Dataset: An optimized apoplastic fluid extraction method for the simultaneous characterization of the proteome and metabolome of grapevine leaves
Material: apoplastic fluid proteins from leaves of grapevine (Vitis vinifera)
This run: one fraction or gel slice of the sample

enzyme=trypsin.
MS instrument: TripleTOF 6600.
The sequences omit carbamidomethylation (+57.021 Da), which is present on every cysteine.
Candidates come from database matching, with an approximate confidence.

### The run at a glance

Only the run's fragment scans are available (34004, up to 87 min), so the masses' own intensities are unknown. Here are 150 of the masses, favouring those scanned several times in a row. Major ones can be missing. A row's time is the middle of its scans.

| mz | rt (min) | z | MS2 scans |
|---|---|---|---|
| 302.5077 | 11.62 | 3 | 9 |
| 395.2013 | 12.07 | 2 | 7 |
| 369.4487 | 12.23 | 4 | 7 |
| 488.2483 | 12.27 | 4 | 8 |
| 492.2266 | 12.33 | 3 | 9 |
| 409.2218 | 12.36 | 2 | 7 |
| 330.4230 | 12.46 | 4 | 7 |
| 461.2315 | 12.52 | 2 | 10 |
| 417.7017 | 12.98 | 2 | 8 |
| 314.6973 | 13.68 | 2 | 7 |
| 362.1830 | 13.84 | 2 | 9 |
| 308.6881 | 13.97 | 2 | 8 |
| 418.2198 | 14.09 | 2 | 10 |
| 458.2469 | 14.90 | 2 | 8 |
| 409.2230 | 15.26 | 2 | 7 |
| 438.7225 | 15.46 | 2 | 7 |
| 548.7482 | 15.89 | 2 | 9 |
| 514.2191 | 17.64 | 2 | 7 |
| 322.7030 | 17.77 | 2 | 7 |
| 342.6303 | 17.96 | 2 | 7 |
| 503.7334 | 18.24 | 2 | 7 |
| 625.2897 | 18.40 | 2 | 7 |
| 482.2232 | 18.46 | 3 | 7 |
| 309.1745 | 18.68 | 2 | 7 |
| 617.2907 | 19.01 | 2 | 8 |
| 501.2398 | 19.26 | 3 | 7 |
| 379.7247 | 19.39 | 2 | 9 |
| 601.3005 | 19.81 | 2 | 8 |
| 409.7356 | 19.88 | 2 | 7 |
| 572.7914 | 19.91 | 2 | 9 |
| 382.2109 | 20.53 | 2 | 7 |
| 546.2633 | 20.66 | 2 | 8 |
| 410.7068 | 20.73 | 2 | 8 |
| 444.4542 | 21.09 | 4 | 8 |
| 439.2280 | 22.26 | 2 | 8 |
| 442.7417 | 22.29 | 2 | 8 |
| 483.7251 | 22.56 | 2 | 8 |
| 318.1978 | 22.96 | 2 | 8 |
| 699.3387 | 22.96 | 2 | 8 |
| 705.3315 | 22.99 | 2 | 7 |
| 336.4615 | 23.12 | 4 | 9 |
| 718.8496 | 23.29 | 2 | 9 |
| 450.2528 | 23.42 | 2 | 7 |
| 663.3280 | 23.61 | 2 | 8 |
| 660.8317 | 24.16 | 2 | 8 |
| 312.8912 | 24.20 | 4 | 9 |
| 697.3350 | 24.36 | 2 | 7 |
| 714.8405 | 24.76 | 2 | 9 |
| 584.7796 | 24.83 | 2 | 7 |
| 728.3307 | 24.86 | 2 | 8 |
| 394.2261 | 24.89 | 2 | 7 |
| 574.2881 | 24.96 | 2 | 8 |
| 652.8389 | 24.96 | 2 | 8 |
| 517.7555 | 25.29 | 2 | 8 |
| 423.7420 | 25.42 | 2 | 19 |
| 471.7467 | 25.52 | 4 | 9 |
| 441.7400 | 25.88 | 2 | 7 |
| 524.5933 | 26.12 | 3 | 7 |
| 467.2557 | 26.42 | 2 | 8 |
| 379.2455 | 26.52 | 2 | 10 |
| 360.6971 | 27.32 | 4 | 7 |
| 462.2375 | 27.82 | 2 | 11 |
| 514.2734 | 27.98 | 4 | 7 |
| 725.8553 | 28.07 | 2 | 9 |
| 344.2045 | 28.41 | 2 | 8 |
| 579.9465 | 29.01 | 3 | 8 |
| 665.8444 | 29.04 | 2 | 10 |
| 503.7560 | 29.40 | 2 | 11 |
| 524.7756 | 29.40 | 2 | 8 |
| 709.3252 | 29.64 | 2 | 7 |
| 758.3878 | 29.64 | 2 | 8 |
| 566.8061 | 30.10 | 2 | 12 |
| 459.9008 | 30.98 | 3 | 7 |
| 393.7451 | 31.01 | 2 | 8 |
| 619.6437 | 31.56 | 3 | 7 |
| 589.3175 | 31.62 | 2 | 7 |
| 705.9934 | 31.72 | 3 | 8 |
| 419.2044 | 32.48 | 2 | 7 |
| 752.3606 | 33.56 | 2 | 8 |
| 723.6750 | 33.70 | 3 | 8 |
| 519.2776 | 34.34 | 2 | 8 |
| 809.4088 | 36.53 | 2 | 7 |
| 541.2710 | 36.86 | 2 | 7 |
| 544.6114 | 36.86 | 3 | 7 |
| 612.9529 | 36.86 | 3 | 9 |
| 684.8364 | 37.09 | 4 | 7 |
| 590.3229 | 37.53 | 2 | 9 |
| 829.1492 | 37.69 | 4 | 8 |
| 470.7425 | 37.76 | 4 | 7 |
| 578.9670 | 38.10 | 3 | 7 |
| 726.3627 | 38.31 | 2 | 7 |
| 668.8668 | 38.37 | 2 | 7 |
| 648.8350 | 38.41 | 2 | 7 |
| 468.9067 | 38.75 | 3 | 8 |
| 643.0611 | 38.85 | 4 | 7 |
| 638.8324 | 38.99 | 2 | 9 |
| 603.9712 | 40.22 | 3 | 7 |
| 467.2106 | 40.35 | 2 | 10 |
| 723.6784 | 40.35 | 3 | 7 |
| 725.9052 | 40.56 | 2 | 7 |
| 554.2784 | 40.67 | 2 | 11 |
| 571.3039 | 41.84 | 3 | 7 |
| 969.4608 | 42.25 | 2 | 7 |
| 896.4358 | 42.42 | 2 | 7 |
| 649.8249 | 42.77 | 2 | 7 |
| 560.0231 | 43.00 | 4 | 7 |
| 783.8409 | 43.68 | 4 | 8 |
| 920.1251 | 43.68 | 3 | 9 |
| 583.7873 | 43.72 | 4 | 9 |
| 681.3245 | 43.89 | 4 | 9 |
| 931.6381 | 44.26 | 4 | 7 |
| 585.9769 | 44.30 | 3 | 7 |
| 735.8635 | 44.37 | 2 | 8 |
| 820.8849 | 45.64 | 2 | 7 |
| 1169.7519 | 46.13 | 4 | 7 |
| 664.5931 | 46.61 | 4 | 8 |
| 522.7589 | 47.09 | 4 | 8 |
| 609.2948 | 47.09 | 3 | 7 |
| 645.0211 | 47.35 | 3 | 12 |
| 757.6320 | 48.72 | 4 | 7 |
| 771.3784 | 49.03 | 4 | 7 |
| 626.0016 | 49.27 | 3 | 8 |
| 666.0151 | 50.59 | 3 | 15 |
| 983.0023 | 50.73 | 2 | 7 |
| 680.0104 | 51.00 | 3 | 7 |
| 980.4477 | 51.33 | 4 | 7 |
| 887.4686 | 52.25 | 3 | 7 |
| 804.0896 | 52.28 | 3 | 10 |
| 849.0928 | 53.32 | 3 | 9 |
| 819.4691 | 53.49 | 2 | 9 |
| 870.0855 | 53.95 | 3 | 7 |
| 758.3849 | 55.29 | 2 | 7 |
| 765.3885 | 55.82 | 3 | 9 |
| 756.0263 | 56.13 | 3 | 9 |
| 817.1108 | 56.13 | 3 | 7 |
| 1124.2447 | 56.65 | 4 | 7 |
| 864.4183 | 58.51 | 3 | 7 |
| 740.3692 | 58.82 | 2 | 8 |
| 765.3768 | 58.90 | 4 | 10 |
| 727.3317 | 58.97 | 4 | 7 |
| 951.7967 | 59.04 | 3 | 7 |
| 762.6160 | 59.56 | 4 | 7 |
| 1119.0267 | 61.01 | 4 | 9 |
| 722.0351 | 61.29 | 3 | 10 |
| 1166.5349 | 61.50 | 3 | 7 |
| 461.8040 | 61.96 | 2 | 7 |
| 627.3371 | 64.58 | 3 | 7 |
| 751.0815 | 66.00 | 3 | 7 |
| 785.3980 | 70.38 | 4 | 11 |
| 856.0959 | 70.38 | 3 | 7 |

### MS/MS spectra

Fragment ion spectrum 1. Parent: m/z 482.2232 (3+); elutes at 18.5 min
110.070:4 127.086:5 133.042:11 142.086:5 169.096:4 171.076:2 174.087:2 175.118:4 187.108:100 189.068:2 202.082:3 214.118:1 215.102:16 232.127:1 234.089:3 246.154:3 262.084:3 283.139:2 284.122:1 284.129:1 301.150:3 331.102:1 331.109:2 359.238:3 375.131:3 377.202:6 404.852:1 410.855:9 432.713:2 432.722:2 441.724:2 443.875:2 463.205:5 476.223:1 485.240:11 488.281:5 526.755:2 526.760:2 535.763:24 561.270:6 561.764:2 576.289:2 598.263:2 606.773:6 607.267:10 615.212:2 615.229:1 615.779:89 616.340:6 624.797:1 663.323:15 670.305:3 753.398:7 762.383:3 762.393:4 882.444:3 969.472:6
Labelled peaks: a2 at 187.108 | y10²⁺ at 615.779 | y9²⁺ at 535.763 | b2 at 215.102 | y8²⁺ at 485.240 | imm. C(cam) at 133.042 | y10-NH3²⁺ at 607.267 | y10³⁺ at 410.855 | y6 at 753.398 | y6²⁺ at 377.202 | y10-H2O²⁺ at 606.773 | y5 at 616.340 | y8 at 969.472 | y4 at 488.281 | y1 at 175.118 | imm. H at 110.070 | y3 at 359.238 | y2 at 246.154 | internal-CT-CO at 234.089 | internal-CT at 262.084 | y7 at 882.444 | b3 at 375.131 | y9-H2O²⁺ at 526.760 | y11³⁺ at 443.875 | y7²⁺ at 441.724 | y7-H2O²⁺ at 432.722
Matches:
* DVCTSEHQELAR	almost certain, 99%

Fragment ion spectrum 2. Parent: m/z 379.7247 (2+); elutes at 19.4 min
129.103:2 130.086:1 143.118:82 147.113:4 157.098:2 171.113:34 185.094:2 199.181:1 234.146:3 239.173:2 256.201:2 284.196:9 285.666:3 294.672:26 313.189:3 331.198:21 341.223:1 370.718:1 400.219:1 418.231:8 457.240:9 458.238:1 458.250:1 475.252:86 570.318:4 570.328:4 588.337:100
Labelled peaks: y6 at 588.337 | y5 at 475.252 | a2 at 143.118 | b2 at 171.113 | y6²⁺ at 294.672 | y3 at 331.198 | b3 at 284.196 | y5-H2O at 457.240 | y4 at 418.231 | y6-H2O at 570.328 | y1 at 147.113 | y6-H2O²⁺ at 285.666 | y2 at 234.146 | y3-H2O at 313.189 | y1-H2O at 129.103 | internal-SP at 185.094 | a3 at 256.201 | internal-SP-CO at 157.098 | p-H2O²⁺ at 370.718 | y5-H2O 13C at 458.238 | y1-NH3 at 130.086 | b4 at 341.223 | y5-H2O 13C at 458.250 | y4-H2O at 400.219
Matches:
* GLIGSPSK	almost certain, 99%

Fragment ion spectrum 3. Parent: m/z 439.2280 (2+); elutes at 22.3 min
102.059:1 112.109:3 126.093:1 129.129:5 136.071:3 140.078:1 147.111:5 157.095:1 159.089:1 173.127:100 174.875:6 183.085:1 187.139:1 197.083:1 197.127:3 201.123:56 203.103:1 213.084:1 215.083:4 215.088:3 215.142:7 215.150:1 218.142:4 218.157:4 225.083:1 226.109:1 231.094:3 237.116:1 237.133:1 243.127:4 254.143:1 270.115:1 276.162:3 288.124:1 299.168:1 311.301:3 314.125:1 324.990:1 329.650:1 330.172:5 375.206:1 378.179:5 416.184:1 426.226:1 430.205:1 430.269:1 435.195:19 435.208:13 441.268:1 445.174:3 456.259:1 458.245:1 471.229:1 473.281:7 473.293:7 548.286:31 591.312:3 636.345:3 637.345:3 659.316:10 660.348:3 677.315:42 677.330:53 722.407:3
Labelled peaks: a2 at 173.127 | b2 at 201.123 | y6 at 677.330 | y5 at 548.286 | y4 at 435.208 | y6-H2O at 659.316 | y1 at 147.111 | b3 at 330.172 | y3 at 378.179 | y2 at 218.157 | p-H2O²⁺ at 430.205
Matches:
* SLELGCAK	almost certain, 99%

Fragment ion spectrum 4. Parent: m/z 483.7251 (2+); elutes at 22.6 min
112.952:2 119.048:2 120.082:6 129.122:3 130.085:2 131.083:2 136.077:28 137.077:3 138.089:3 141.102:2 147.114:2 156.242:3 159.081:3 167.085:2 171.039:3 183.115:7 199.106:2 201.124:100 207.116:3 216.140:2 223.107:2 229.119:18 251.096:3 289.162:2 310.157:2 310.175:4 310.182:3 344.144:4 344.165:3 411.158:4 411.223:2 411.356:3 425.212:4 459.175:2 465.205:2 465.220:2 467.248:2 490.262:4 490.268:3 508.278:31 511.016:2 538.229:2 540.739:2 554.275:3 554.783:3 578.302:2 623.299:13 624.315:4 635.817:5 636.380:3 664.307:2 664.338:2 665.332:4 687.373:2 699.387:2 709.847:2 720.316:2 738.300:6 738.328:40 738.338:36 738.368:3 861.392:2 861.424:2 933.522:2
Labelled peaks: a2 at 201.124 | y6 at 738.328 | y4 at 508.278 | imm. Y at 136.077 | b2 at 229.119 | y5 at 623.299 | y2 at 310.175 | b3 at 344.144 | imm. Y 13C at 137.077 | y4-H2O at 490.268 | y1-NH3 at 130.085 | y1 at 147.114 | internal-PT at 199.106 | y3 at 411.223 | b4 at 459.175 | y6-H2O at 720.316
Matches:
* DLDDPTYK	almost certain, 99%

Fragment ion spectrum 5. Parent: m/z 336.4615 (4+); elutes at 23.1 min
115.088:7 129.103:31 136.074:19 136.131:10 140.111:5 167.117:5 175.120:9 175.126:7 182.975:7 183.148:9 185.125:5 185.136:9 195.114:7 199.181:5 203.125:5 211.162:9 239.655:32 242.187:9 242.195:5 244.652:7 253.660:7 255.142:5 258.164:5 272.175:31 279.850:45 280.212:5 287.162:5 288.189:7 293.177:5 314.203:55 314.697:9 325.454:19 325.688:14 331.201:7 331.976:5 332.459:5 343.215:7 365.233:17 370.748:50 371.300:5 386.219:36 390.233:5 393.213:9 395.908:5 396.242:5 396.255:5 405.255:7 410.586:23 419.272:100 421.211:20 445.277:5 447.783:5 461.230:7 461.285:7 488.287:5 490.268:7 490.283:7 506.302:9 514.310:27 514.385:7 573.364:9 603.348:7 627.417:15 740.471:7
Labelled peaks: y7²⁺ at 419.272 | y5²⁺ at 314.203 | y6²⁺ at 370.748 | y7³⁺ at 279.850 | y3 at 386.219 | y2 at 272.175 | y4 at 514.310 | y10³⁺ at 410.586 | imm. Y at 136.074 | y5 at 627.417 | y1 at 175.120 | b2 at 242.187 | internal-KYT at 393.213 | b4 at 506.302 | b4-H2O²⁺ at 244.652 | b4²⁺ at 253.660 | b3 at 405.255 | y8-NH3²⁺ at 461.285 | internal-KYTP at 490.268 | b5 at 603.348 | y6 at 740.471 | b3²⁺ at 203.125 | y2-NH3 at 255.142 | b5-H2O²⁺ at 293.177 | b10³⁺ at 390.233 | b4-H2O at 488.287
Matches:
* IKYTPLLKNPR	almost certain, 99%

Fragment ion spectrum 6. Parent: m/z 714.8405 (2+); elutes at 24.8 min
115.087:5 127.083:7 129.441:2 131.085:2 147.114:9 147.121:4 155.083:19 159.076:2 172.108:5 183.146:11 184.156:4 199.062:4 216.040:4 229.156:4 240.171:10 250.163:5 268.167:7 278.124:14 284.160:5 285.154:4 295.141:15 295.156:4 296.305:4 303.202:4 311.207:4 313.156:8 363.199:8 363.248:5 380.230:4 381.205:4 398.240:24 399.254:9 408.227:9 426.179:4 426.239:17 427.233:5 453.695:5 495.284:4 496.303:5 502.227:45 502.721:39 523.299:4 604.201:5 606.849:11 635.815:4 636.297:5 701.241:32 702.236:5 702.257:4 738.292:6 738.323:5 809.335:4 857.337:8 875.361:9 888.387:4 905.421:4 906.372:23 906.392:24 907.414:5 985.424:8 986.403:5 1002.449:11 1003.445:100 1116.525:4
Labelled peaks: y9 at 1003.445 | y9²⁺ at 502.227 | y9²⁺ 13C at 502.721 | internal-PPACCN[Deamidated] at 701.241 | a5 at 398.240 | y8 at 906.372 | internal-GP at 155.083 | b5 at 426.239 | b4-H2O at 295.141 | y1 at 147.114 | b5-H2O at 408.227 | b4 at 313.156 | internal-GPL at 268.167 | y6 at 738.292 | internal-PPACCN[Deamidated] 13C at 702.236 | y8²⁺ at 453.695 | y9-NH3 at 986.403 | y2-NH3 at 229.156 | a4 at 285.154 | y3 at 303.202 | internal-PPAC at 426.179 | b6 at 523.299 | y12²⁺ at 635.815 | y7 at 809.335 | y10 at 1116.525 | a2 at 131.085 | b2 at 159.076
Matches:
* SAGPLPPACCN[Deamidated]GVK	highly likely, 90%

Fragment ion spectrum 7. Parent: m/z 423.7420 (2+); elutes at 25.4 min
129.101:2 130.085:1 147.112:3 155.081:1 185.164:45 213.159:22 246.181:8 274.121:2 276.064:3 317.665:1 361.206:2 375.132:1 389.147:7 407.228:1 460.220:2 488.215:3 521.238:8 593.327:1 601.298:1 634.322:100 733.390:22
Labelled peaks: y5 at 634.322 | a2 at 185.164 | y6 at 733.390 | b2 at 213.159 | y2 at 246.181 | y4 at 521.238 | internal-LCD at 389.147 | y1 at 147.112 | internal-VLCD at 488.215 | internal-CD at 276.064 | y3 at 361.206 | y1-H2O at 129.101 | internal-LC at 274.121 | internal-CDV at 375.132 | y5²⁺ at 317.665 | y1-NH3 at 130.085 | b5 at 601.298
Matches:
* IVLCDVK	almost certain, 99%

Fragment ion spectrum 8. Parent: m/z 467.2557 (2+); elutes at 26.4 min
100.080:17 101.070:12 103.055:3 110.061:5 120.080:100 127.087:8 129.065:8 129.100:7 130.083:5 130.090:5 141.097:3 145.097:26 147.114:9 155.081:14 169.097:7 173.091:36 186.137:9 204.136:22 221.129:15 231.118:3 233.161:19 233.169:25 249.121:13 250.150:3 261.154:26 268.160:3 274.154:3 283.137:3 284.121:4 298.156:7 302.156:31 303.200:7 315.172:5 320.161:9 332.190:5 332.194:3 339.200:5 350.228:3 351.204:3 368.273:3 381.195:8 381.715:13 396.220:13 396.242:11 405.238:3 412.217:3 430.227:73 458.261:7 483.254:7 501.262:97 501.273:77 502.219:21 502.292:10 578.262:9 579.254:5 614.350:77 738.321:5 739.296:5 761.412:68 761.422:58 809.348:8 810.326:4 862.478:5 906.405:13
Labelled peaks: imm. F at 120.080 | y5 at 501.262 | y6 at 614.350 | y4 at 430.227 | y7 at 761.422 | b2 at 173.091 | b3-H2O at 302.156 | a2 at 145.097 | y2 at 204.136 | internal-TF-CO at 221.129 | b2-H2O at 155.081 | internal-TF at 249.121 | y1 at 147.114 | b3 at 320.161 | y1-H2O at 129.100 | internal-AP at 169.097 | p-H2O²⁺ at 458.261 | y5-H2O at 483.254 | y1-NH3 at 130.083 | y3-H2O at 315.172 | y8 at 862.478 | internal-PEG at 284.121 | internal-FLA at 332.194 | y4-H2O at 412.217
Matches:
* ATFLAPEGK	almost certain, 99%

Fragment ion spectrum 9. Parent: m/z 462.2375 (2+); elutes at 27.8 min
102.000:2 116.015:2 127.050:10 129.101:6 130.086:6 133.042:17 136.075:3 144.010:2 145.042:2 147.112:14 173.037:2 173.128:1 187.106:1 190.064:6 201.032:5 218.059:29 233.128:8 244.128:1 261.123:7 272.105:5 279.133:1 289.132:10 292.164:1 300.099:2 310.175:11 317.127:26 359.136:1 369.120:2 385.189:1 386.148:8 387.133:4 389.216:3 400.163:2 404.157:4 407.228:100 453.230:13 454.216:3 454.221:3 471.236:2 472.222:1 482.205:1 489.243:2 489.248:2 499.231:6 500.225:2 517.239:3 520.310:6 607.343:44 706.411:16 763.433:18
Labelled peaks: y3 at 407.228 | y5 at 607.343 | b2 at 218.059 | b3 at 317.127 | y7 at 763.433 | a1 at 133.042 | y6 at 706.411 | y1 at 147.112 | p-H2O²⁺ at 453.230 | y2 at 310.175 | a3 at 289.132 | internal-PY-CO at 233.128 | b4-H2O at 386.148 | internal-PY at 261.123 | y1-H2O at 129.101 | y1-NH3 at 130.086 | b5-H2O at 499.231 | a2 at 190.064 | y4 at 520.310 | b4 at 404.157 | y3-H2O at 389.216 | imm. Y at 136.075 | b5 at 517.239 | a5 at 489.248 | b5-H2O 13C at 500.225 | y2-H2O at 292.164 | internal-VS at 187.106 | internal-GVS at 244.128
Matches:
* CGVSIPYK	almost certain, 99%

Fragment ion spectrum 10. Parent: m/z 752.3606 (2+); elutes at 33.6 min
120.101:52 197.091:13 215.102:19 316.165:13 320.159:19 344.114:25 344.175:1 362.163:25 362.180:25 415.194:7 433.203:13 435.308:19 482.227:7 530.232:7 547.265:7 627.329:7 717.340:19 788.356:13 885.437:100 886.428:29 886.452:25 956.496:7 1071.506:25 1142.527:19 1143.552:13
Labelled peaks: y10 at 885.437 | y10 13C at 886.428 | b3 at 362.163 | y10 13C at 886.452 | y12 at 1071.506 | b2 at 215.102 | internal-TFA at 320.159 | y8 at 717.340 | y13 at 1142.527 | b2-H2O at 197.091 | b4 at 433.203 | y9 at 788.356 | b4-H2O at 415.194 | internal-PAGNAA at 482.227 | b5-H2O at 530.232 | y11 at 956.496
Matches:
* [Acetyl]-ATFADAPAGNAAAGEK	highly likely, 90%

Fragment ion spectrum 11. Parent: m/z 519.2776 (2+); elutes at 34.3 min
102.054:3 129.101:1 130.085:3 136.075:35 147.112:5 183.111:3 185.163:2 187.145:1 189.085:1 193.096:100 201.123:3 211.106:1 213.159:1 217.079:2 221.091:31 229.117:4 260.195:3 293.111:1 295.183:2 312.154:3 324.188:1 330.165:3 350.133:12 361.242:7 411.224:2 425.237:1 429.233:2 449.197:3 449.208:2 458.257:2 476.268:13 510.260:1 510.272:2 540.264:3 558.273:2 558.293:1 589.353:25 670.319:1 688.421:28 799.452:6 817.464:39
Labelled peaks: a2 at 193.096 | y7 at 817.464 | imm. Y at 136.075 | b2 at 221.091 | y6 at 688.421 | y5 at 589.353 | y4 at 476.268 | b3 at 350.133 | y3 at 361.242 | y7-H2O at 799.452 | y1 at 147.112 | internal-EV at 229.117 | internal-IDT at 330.165 | imm. E at 102.054 | internal-IDT-H2O at 312.154 | y2 at 260.195 | internal-EV-CO at 201.123 | b4 at 449.197 | y1-NH3 at 130.085 | internal-VIDT at 429.233 | internal-DT at 217.079 | y5²⁺ at 295.183 | p-H2O²⁺ at 510.272 | y4-H2O at 458.257 | internal-VI-CO at 185.163 | y1-H2O at 129.101 | internal-VI at 213.159 | internal-YE at 293.111 | internal-EV-H2O at 211.106 | internal-DT-CO at 189.085
Matches:
* GYEVIDTIK	almost certain, 99%

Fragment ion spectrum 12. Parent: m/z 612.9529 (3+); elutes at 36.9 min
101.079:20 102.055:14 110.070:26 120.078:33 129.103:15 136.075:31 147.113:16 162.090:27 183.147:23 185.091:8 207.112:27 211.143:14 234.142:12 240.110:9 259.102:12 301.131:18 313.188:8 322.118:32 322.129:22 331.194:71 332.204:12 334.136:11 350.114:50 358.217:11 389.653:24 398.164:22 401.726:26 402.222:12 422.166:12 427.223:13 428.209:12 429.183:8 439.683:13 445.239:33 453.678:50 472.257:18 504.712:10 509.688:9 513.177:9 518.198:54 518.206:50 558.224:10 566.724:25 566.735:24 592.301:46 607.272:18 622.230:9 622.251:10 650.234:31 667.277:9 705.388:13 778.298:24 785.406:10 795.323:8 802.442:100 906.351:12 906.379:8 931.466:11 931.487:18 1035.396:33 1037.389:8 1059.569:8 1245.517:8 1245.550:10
Labelled peaks: y7 at 802.442 | y3 at 331.194 | b6²⁺ at 453.678 | b7²⁺ at 518.206 | b2 at 350.114 | y5 at 592.301 | imm. F at 120.078 | y4 at 445.239 | b7 at 1035.396 | a2 at 322.118 | b4 at 650.234 | imm. Y at 136.075 | a1 at 162.090 | y7²⁺ at 401.726 | imm. H at 110.070 | b5 at 778.298 | b5²⁺ at 389.653 | b8²⁺ at 566.735 | internal-PI-CO at 183.147 | p-NH3³⁺ at 607.272 | internal-YH at 301.131 | internal-PIFN at 472.257 | y8 at 931.487 | y1 at 147.113 | y1-H2O at 129.103 | internal-PI at 211.143 | imm. E at 102.055 | y6 at 705.388 | y4-H2O at 427.223 | b6 at 906.351 | y3 13C at 332.204 | y7²⁺ 13C at 402.222 | y2 at 234.142 | y4-NH3 at 428.209 | internal-PIF at 358.217 | b9 at 1245.550 | a4 at 622.251 | y7-NH3 at 785.406 | b8-NH3²⁺ at 558.224 | b7-NH3²⁺ at 509.688 | b3 at 513.177 | y9 at 1059.569 | y3-H2O at 313.188 | internal-YHQ at 429.183 | internal-PS at 185.091
Matches:
* [Delta:H(2)C(2)]-YCYHQQEPIFNPSK	highly likely, 85%

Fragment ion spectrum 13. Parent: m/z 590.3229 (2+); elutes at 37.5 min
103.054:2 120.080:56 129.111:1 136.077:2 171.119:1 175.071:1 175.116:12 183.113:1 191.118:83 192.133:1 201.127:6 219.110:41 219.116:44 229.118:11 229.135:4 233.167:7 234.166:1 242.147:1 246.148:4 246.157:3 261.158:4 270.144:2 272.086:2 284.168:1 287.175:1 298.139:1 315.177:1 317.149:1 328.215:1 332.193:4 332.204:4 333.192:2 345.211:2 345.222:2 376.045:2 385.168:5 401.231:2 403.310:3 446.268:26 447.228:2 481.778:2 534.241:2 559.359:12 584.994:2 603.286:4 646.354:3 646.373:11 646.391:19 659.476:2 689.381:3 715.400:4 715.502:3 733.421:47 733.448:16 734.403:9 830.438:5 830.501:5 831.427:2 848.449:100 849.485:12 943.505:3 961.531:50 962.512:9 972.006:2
Labelled peaks: y8 at 848.449 | a2 at 191.118 | imm. F at 120.080 | y9 at 961.531 | y7 at 733.421 | b2 at 219.110 | y4 at 446.268 | y6 at 646.391 | y1 at 175.116 | y5 at 559.359 | internal-ID at 229.118 | internal-FI-CO at 233.167 | internal-SI at 201.127 | y8-H2O at 830.438 | y2-NH3 at 229.135 | internal-FI at 261.158 | b3 at 332.193 | b6-H2O at 603.286 | y7-H2O at 715.400 | y2 at 246.157 | y9-H2O at 943.505 | b3 13C at 333.192 | y3 at 345.222 | b4 at 447.228 | b5 at 534.241 | y8-NH3 at 831.427 | imm. R at 129.111 | internal-SS at 175.071 | internal-SI-H2O at 183.113 | internal-FI-CO 13C at 234.166 | y6-NH3²⁺ at 315.177
Matches:
* AFIDSSITVAR	almost certain, 99%

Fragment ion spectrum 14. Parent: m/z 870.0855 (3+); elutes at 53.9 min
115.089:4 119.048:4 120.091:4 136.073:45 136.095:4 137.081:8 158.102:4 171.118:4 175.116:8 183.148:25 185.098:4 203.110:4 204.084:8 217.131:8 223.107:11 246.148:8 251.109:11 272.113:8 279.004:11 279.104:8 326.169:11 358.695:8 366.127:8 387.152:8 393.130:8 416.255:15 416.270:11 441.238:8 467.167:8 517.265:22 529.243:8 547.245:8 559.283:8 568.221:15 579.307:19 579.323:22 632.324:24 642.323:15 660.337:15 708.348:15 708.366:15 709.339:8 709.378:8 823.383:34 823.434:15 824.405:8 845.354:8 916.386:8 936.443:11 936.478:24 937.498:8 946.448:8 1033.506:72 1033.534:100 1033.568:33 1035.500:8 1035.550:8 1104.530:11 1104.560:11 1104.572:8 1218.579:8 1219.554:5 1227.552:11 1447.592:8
Labelled peaks: y9 at 1033.534 | imm. Y at 136.073 | y7 at 823.383 | y8 at 936.478 | y9²⁺ at 517.265 | y5 at 579.323 | y4 at 416.255 | y6 at 708.366 | b7-H2O at 642.323 | b7 at 660.337 | internal-PID at 326.169 | b12 at 1227.552 | y1 at 175.116 | y2 at 246.148 | internal-SYD at 366.127 | internal-TSYD at 467.167 | b6-H2O at 529.243 | b6 at 547.245 | y6 13C at 709.378 | y10 at 1104.572 | y11 at 1218.579
Matches:
* TSGGPFITTSYDYNAPIDEYGLAR	almost certain, 99%

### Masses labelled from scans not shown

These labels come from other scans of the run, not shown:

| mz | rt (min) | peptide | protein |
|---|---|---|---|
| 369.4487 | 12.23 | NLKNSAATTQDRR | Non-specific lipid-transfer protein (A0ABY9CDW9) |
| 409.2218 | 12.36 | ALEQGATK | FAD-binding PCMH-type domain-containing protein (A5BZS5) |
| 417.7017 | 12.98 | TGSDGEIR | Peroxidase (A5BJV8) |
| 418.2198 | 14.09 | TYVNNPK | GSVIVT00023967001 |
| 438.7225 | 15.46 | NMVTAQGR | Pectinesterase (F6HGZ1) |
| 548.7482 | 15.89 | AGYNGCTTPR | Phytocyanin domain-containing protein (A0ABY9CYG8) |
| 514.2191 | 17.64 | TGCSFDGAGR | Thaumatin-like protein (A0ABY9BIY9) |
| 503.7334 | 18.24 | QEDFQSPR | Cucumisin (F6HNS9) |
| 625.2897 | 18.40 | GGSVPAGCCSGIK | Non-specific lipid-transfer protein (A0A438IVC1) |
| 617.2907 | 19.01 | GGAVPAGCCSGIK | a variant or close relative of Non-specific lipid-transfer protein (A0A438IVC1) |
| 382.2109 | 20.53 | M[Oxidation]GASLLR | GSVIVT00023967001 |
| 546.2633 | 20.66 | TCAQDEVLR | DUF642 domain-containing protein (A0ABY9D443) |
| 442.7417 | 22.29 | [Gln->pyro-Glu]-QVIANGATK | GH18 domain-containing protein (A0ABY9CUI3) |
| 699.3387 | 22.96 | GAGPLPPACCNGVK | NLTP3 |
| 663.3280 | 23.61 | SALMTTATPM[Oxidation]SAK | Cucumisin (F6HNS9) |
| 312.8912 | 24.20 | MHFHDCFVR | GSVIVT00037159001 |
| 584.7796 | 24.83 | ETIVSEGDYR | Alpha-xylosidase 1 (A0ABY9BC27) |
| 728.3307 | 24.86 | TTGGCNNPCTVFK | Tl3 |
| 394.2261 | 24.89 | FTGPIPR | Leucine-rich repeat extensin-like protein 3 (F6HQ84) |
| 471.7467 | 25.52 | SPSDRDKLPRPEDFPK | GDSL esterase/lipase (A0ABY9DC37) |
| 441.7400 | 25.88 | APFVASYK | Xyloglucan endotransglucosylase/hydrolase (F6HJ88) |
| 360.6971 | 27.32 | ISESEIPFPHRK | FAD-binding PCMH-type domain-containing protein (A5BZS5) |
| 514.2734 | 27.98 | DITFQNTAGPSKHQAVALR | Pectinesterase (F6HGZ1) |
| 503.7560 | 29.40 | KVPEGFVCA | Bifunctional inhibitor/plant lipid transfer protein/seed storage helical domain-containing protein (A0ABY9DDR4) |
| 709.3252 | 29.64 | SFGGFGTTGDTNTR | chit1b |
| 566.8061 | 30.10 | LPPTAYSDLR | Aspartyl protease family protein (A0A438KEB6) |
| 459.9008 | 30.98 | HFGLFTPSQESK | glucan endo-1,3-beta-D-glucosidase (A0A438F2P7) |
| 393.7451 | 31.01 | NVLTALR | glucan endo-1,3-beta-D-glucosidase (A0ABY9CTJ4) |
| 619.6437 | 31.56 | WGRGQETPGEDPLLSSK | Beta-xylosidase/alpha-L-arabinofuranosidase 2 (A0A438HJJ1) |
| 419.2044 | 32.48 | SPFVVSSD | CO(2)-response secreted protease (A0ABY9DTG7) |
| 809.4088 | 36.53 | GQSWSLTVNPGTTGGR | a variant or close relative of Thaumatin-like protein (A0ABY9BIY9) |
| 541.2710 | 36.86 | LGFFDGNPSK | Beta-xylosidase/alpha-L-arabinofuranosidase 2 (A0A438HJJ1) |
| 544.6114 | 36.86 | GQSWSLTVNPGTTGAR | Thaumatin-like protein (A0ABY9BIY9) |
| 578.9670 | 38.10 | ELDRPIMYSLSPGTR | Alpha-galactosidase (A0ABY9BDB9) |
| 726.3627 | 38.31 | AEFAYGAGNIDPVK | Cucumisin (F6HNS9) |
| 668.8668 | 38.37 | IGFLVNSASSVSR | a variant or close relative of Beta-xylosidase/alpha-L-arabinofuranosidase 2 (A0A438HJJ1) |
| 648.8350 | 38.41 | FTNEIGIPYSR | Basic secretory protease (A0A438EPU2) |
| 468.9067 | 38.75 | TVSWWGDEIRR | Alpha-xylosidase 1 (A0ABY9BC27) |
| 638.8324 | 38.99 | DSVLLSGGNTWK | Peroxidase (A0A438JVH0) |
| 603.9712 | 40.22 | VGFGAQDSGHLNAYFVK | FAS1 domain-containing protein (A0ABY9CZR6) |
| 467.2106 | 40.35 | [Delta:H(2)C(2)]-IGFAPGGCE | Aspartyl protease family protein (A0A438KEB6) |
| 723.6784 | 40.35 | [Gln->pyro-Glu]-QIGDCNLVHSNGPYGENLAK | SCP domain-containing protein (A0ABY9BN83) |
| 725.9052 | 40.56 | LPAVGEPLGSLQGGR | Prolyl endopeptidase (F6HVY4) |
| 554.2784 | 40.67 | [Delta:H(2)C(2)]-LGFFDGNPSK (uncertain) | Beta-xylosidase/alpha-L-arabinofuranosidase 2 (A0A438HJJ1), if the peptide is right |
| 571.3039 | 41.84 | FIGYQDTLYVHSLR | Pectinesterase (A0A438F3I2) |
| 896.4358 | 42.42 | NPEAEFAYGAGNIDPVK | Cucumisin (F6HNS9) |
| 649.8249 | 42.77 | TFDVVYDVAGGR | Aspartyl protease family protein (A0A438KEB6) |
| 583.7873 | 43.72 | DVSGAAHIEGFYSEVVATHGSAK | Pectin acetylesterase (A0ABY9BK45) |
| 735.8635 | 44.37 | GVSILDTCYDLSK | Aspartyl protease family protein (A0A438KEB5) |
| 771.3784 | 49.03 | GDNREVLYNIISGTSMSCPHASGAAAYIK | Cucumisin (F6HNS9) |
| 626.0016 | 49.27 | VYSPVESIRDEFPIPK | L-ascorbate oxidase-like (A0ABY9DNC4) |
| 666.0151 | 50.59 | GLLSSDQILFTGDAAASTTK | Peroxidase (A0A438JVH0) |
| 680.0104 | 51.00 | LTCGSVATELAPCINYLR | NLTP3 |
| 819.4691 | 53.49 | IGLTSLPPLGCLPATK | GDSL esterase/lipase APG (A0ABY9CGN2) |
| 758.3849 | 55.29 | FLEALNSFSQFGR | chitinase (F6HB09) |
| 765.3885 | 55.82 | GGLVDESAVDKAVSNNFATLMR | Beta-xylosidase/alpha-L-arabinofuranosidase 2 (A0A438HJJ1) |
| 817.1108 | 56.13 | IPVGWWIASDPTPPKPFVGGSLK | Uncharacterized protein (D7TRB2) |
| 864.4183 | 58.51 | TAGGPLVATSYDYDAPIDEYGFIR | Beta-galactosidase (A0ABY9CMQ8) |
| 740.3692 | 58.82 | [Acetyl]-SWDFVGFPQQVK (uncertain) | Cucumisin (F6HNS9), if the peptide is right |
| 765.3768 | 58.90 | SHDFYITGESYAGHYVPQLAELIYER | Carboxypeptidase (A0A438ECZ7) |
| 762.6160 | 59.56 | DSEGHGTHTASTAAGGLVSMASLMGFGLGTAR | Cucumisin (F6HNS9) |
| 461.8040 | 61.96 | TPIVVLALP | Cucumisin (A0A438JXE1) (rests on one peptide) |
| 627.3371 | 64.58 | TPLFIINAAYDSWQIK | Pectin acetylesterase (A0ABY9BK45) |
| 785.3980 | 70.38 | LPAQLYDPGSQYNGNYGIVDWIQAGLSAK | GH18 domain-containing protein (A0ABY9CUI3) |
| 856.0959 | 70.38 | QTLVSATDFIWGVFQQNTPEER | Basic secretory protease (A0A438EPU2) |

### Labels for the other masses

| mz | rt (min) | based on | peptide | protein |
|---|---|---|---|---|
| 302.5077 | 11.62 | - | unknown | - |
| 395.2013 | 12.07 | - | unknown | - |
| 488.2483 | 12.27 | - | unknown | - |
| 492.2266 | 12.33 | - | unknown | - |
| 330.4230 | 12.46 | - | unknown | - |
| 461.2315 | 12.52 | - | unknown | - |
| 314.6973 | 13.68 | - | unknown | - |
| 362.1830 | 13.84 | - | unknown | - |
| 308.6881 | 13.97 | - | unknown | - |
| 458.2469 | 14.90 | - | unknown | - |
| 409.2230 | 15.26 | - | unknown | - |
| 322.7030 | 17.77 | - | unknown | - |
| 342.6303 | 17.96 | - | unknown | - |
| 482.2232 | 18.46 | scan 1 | DVCTSEHQELAR | Beta-xylosidase/alpha-L-arabinofuranosidase 2 (A0A438HJJ1) |
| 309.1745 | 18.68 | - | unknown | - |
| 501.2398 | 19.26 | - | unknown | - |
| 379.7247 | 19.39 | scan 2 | GLIGSPSK | Pectin acetylesterase (A0ABY9BK45) |
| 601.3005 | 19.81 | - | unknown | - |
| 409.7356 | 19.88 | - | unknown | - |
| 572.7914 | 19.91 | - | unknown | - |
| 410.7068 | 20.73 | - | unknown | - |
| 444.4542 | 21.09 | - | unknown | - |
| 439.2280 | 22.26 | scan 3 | SLELGCAK | SCP domain-containing protein (A0ABY9C8U8) |
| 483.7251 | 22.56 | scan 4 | DLDDPTYK | Alpha-galactosidase (A0ABY9BDB9) |
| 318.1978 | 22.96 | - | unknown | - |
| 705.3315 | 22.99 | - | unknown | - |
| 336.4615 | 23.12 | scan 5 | IKYTPLLKNPR | Peptidase A1 domain-containing protein (A0ABY9D3Q3) |
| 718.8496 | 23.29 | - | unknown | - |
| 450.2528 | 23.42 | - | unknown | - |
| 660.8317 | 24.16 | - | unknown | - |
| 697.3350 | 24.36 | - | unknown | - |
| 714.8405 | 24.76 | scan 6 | SAGPLPPACCN[Deamidated]GVK | Non-specific lipid-transfer protein (A0ABY9CDW9) |
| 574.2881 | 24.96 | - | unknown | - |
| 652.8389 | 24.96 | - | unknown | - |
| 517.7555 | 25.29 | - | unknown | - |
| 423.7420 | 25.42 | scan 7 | IVLCDVK | Cucumisin (F6HNS9) |
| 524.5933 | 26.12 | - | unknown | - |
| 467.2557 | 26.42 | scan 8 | ATFLAPEGK | Beta-galactosidase (A0ABY9CMQ8) |
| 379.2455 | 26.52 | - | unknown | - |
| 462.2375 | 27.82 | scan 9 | CGVSIPYK | NLTP3 |
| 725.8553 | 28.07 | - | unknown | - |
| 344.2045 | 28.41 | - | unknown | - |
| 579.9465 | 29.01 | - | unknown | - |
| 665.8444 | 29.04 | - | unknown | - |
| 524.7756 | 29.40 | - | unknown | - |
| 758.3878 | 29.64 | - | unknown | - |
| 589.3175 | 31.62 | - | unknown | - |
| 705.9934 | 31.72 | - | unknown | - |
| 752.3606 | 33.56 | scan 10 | [Acetyl]-ATFADAPAGNAAAGEK | Cytochrome c domain-containing protein (A0ABY9D0M3) |
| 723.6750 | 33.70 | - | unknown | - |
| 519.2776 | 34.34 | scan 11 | GYEVIDTIK | Peroxidase (A0ABY9DSA4) |
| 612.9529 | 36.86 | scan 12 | [Delta:H(2)C(2)]-YCYHQQEPIFNPSK | Aspartyl protease family protein (A0A438KEB6) |
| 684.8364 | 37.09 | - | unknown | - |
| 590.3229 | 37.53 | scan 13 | AFIDSSITVAR | GH18 domain-containing protein (A0ABY9CUI3) |
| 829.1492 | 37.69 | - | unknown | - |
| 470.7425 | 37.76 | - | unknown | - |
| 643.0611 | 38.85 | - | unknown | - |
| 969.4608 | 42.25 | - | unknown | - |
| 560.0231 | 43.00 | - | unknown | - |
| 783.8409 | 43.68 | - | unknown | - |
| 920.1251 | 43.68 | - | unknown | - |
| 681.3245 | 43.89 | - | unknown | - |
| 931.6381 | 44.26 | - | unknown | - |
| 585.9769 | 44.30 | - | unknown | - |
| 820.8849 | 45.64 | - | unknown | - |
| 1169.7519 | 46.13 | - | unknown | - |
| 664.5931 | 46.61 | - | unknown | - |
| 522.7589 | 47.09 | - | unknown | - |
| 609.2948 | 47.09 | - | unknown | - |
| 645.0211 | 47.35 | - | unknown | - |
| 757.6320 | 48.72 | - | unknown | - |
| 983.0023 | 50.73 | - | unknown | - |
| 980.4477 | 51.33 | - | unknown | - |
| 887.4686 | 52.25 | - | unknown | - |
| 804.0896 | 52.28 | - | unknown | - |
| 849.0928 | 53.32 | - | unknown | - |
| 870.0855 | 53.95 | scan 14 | TSGGPFITTSYDYNAPIDEYGLAR | Beta-galactosidase (D7SWF1) |
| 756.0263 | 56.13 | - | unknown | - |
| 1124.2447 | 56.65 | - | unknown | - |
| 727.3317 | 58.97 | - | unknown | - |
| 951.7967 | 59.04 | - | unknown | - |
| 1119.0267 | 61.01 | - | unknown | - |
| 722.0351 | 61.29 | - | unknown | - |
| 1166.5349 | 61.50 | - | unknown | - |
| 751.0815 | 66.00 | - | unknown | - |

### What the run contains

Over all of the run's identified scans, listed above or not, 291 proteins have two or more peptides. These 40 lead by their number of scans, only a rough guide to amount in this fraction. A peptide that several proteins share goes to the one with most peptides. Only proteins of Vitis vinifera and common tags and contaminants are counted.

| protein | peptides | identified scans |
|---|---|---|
| Cucumisin (VIT_13s0019g02490, F6HNS9) | 52 | 146 |
| Beta-xylosidase/alpha-L-arabinofuranosidase 2 (Xyl2_1, A0A438HJJ1) | 60 | 121 |
| Aspartyl protease family protein (VvCHDp000181_0, A0A438KEB6) | 23 | 58 |
| Alpha-xylosidase 1 (VitviT2T_000272, A0ABY9BC27) | 34 | 48 |
| GH18 domain-containing protein (VitviT2T_016823, A0ABY9CUI3) | 16 | 47 |
| FAD-binding PCMH-type domain-containing protein (VitviT2T_015637, A0ABY9CR65) | 28 | 44 |
| Pectin acetylesterase (VitviT2T_002867, A0ABY9BK45) | 22 | 42 |
| Peptidase A1 domain-containing protein (VitviT2T_020228, A0ABY9D3Q3) | 18 | 42 |
| CO(2)-response secreted protease (VitviT2T_027926, A0ABY9DTG7) | 27 | 39 |
| Thaumatin-like protein (VitviT2T_002050, A0ABY9BIY9) | 23 | 39 |
| Peroxidase 5 (GSVIVT00037159001, A7QEU4) | 22 | 39 |
| Non-specific lipid-transfer protein (NLTP2_6, A0A438IVC1) | 20 | 39 |
| Beta-galactosidase (VIT_06s0004g03020, D7SKW9) | 21 | 35 |
| Alpha-mannosidase (VIT_14s0068g01110, D7SVH6) | 25 | 34 |
| Aspartyl protease AED3 (AED3_3, A0A438F7U8) | 16 | 34 |
| Pectinesterase (VIT_11s0016g00290, F6HGZ1) | 19 | 33 |
| L-ascorbate oxidase-like (VitviT2T_026951, A0ABY9DNC4) | 19 | 32 |
| Beta-glucosidase 44 (BGLU44_2, A0A438EDM0) | 26 | 31 |
| Germin-like protein (VitviT2T_016286, A0ABY9CT89) | 16 | 29 |
| Chitinase (chit1b, Q9FS45) | 15 | 29 |
| FAD-binding PCMH-type domain-containing protein (VITISV_003756, A5BZS5) | 21 | 28 |
| Basic secretory protease (BSP_2, A0A438EPU2) | 15 | 27 |
| chitinase (VIT_16s0050g02220, F6H6H8) | 10 | 26 |
| Protein trichome birefringence-like 41 (TBL41_3, A0A438FHI4) | 19 | 25 |
| glucan endo-1,3-beta-D-glucosidase (GNS1_6, A0A438I669) | 14 | 25 |
| Subtilisin-like protease SBT1.7 (SBT1.7_12, A0A438DYB0) | 21 | 24 |
| Beta-hexosaminidase (VitviT2T_010543, A0ABY9C923) | 19 | 24 |
| Pectinesterase inhibitor domain-containing protein (VitviT2T_005909, A0ABY9BUJ5) | 16 | 24 |
| Pectinesterase (PME35_0, A0A438BTM2) | 15 | 24 |
| Peroxidase (VitviT2T_010913, A0ABY9C964) | 15 | 22 |
| Putative aspartyl protease (VvCHDp000349_0, A0A438FXM4) | 19 | 21 |
| Beta-galactosidase (VIT_07s0031g02480, D7SWF1) | 18 | 21 |
| Beta-galactosidase (VitviT2T_015009, A0ABY9CMQ8) | 17 | 21 |
| Peroxiredoxin Q, chloroplastic (PRXQ, A0A438J8U7) | 15 | 21 |
| Non-specific lipid-transfer protein (VitviT2T_011917, A0ABY9CDW9) | 9 | 20 |
| Alpha-L-arabinofuranosidase B arabinose-binding domain-containing protein (CK203_038973, A0A438HLQ2) | 16 | 19 |
| Peroxidase (PNC1_12, A0A438DZL4) | 13 | 19 |
| Peroxidase (HRPN_0, A0A438JVH0) | 11 | 19 |
| Beta-glucosidase 13 (VIT_13s0064g01660, D7T2U5) | 17 | 18 |
| Uncharacterized protein (VIT_00s0357g00080, D7TRB2) | 17 | 18 |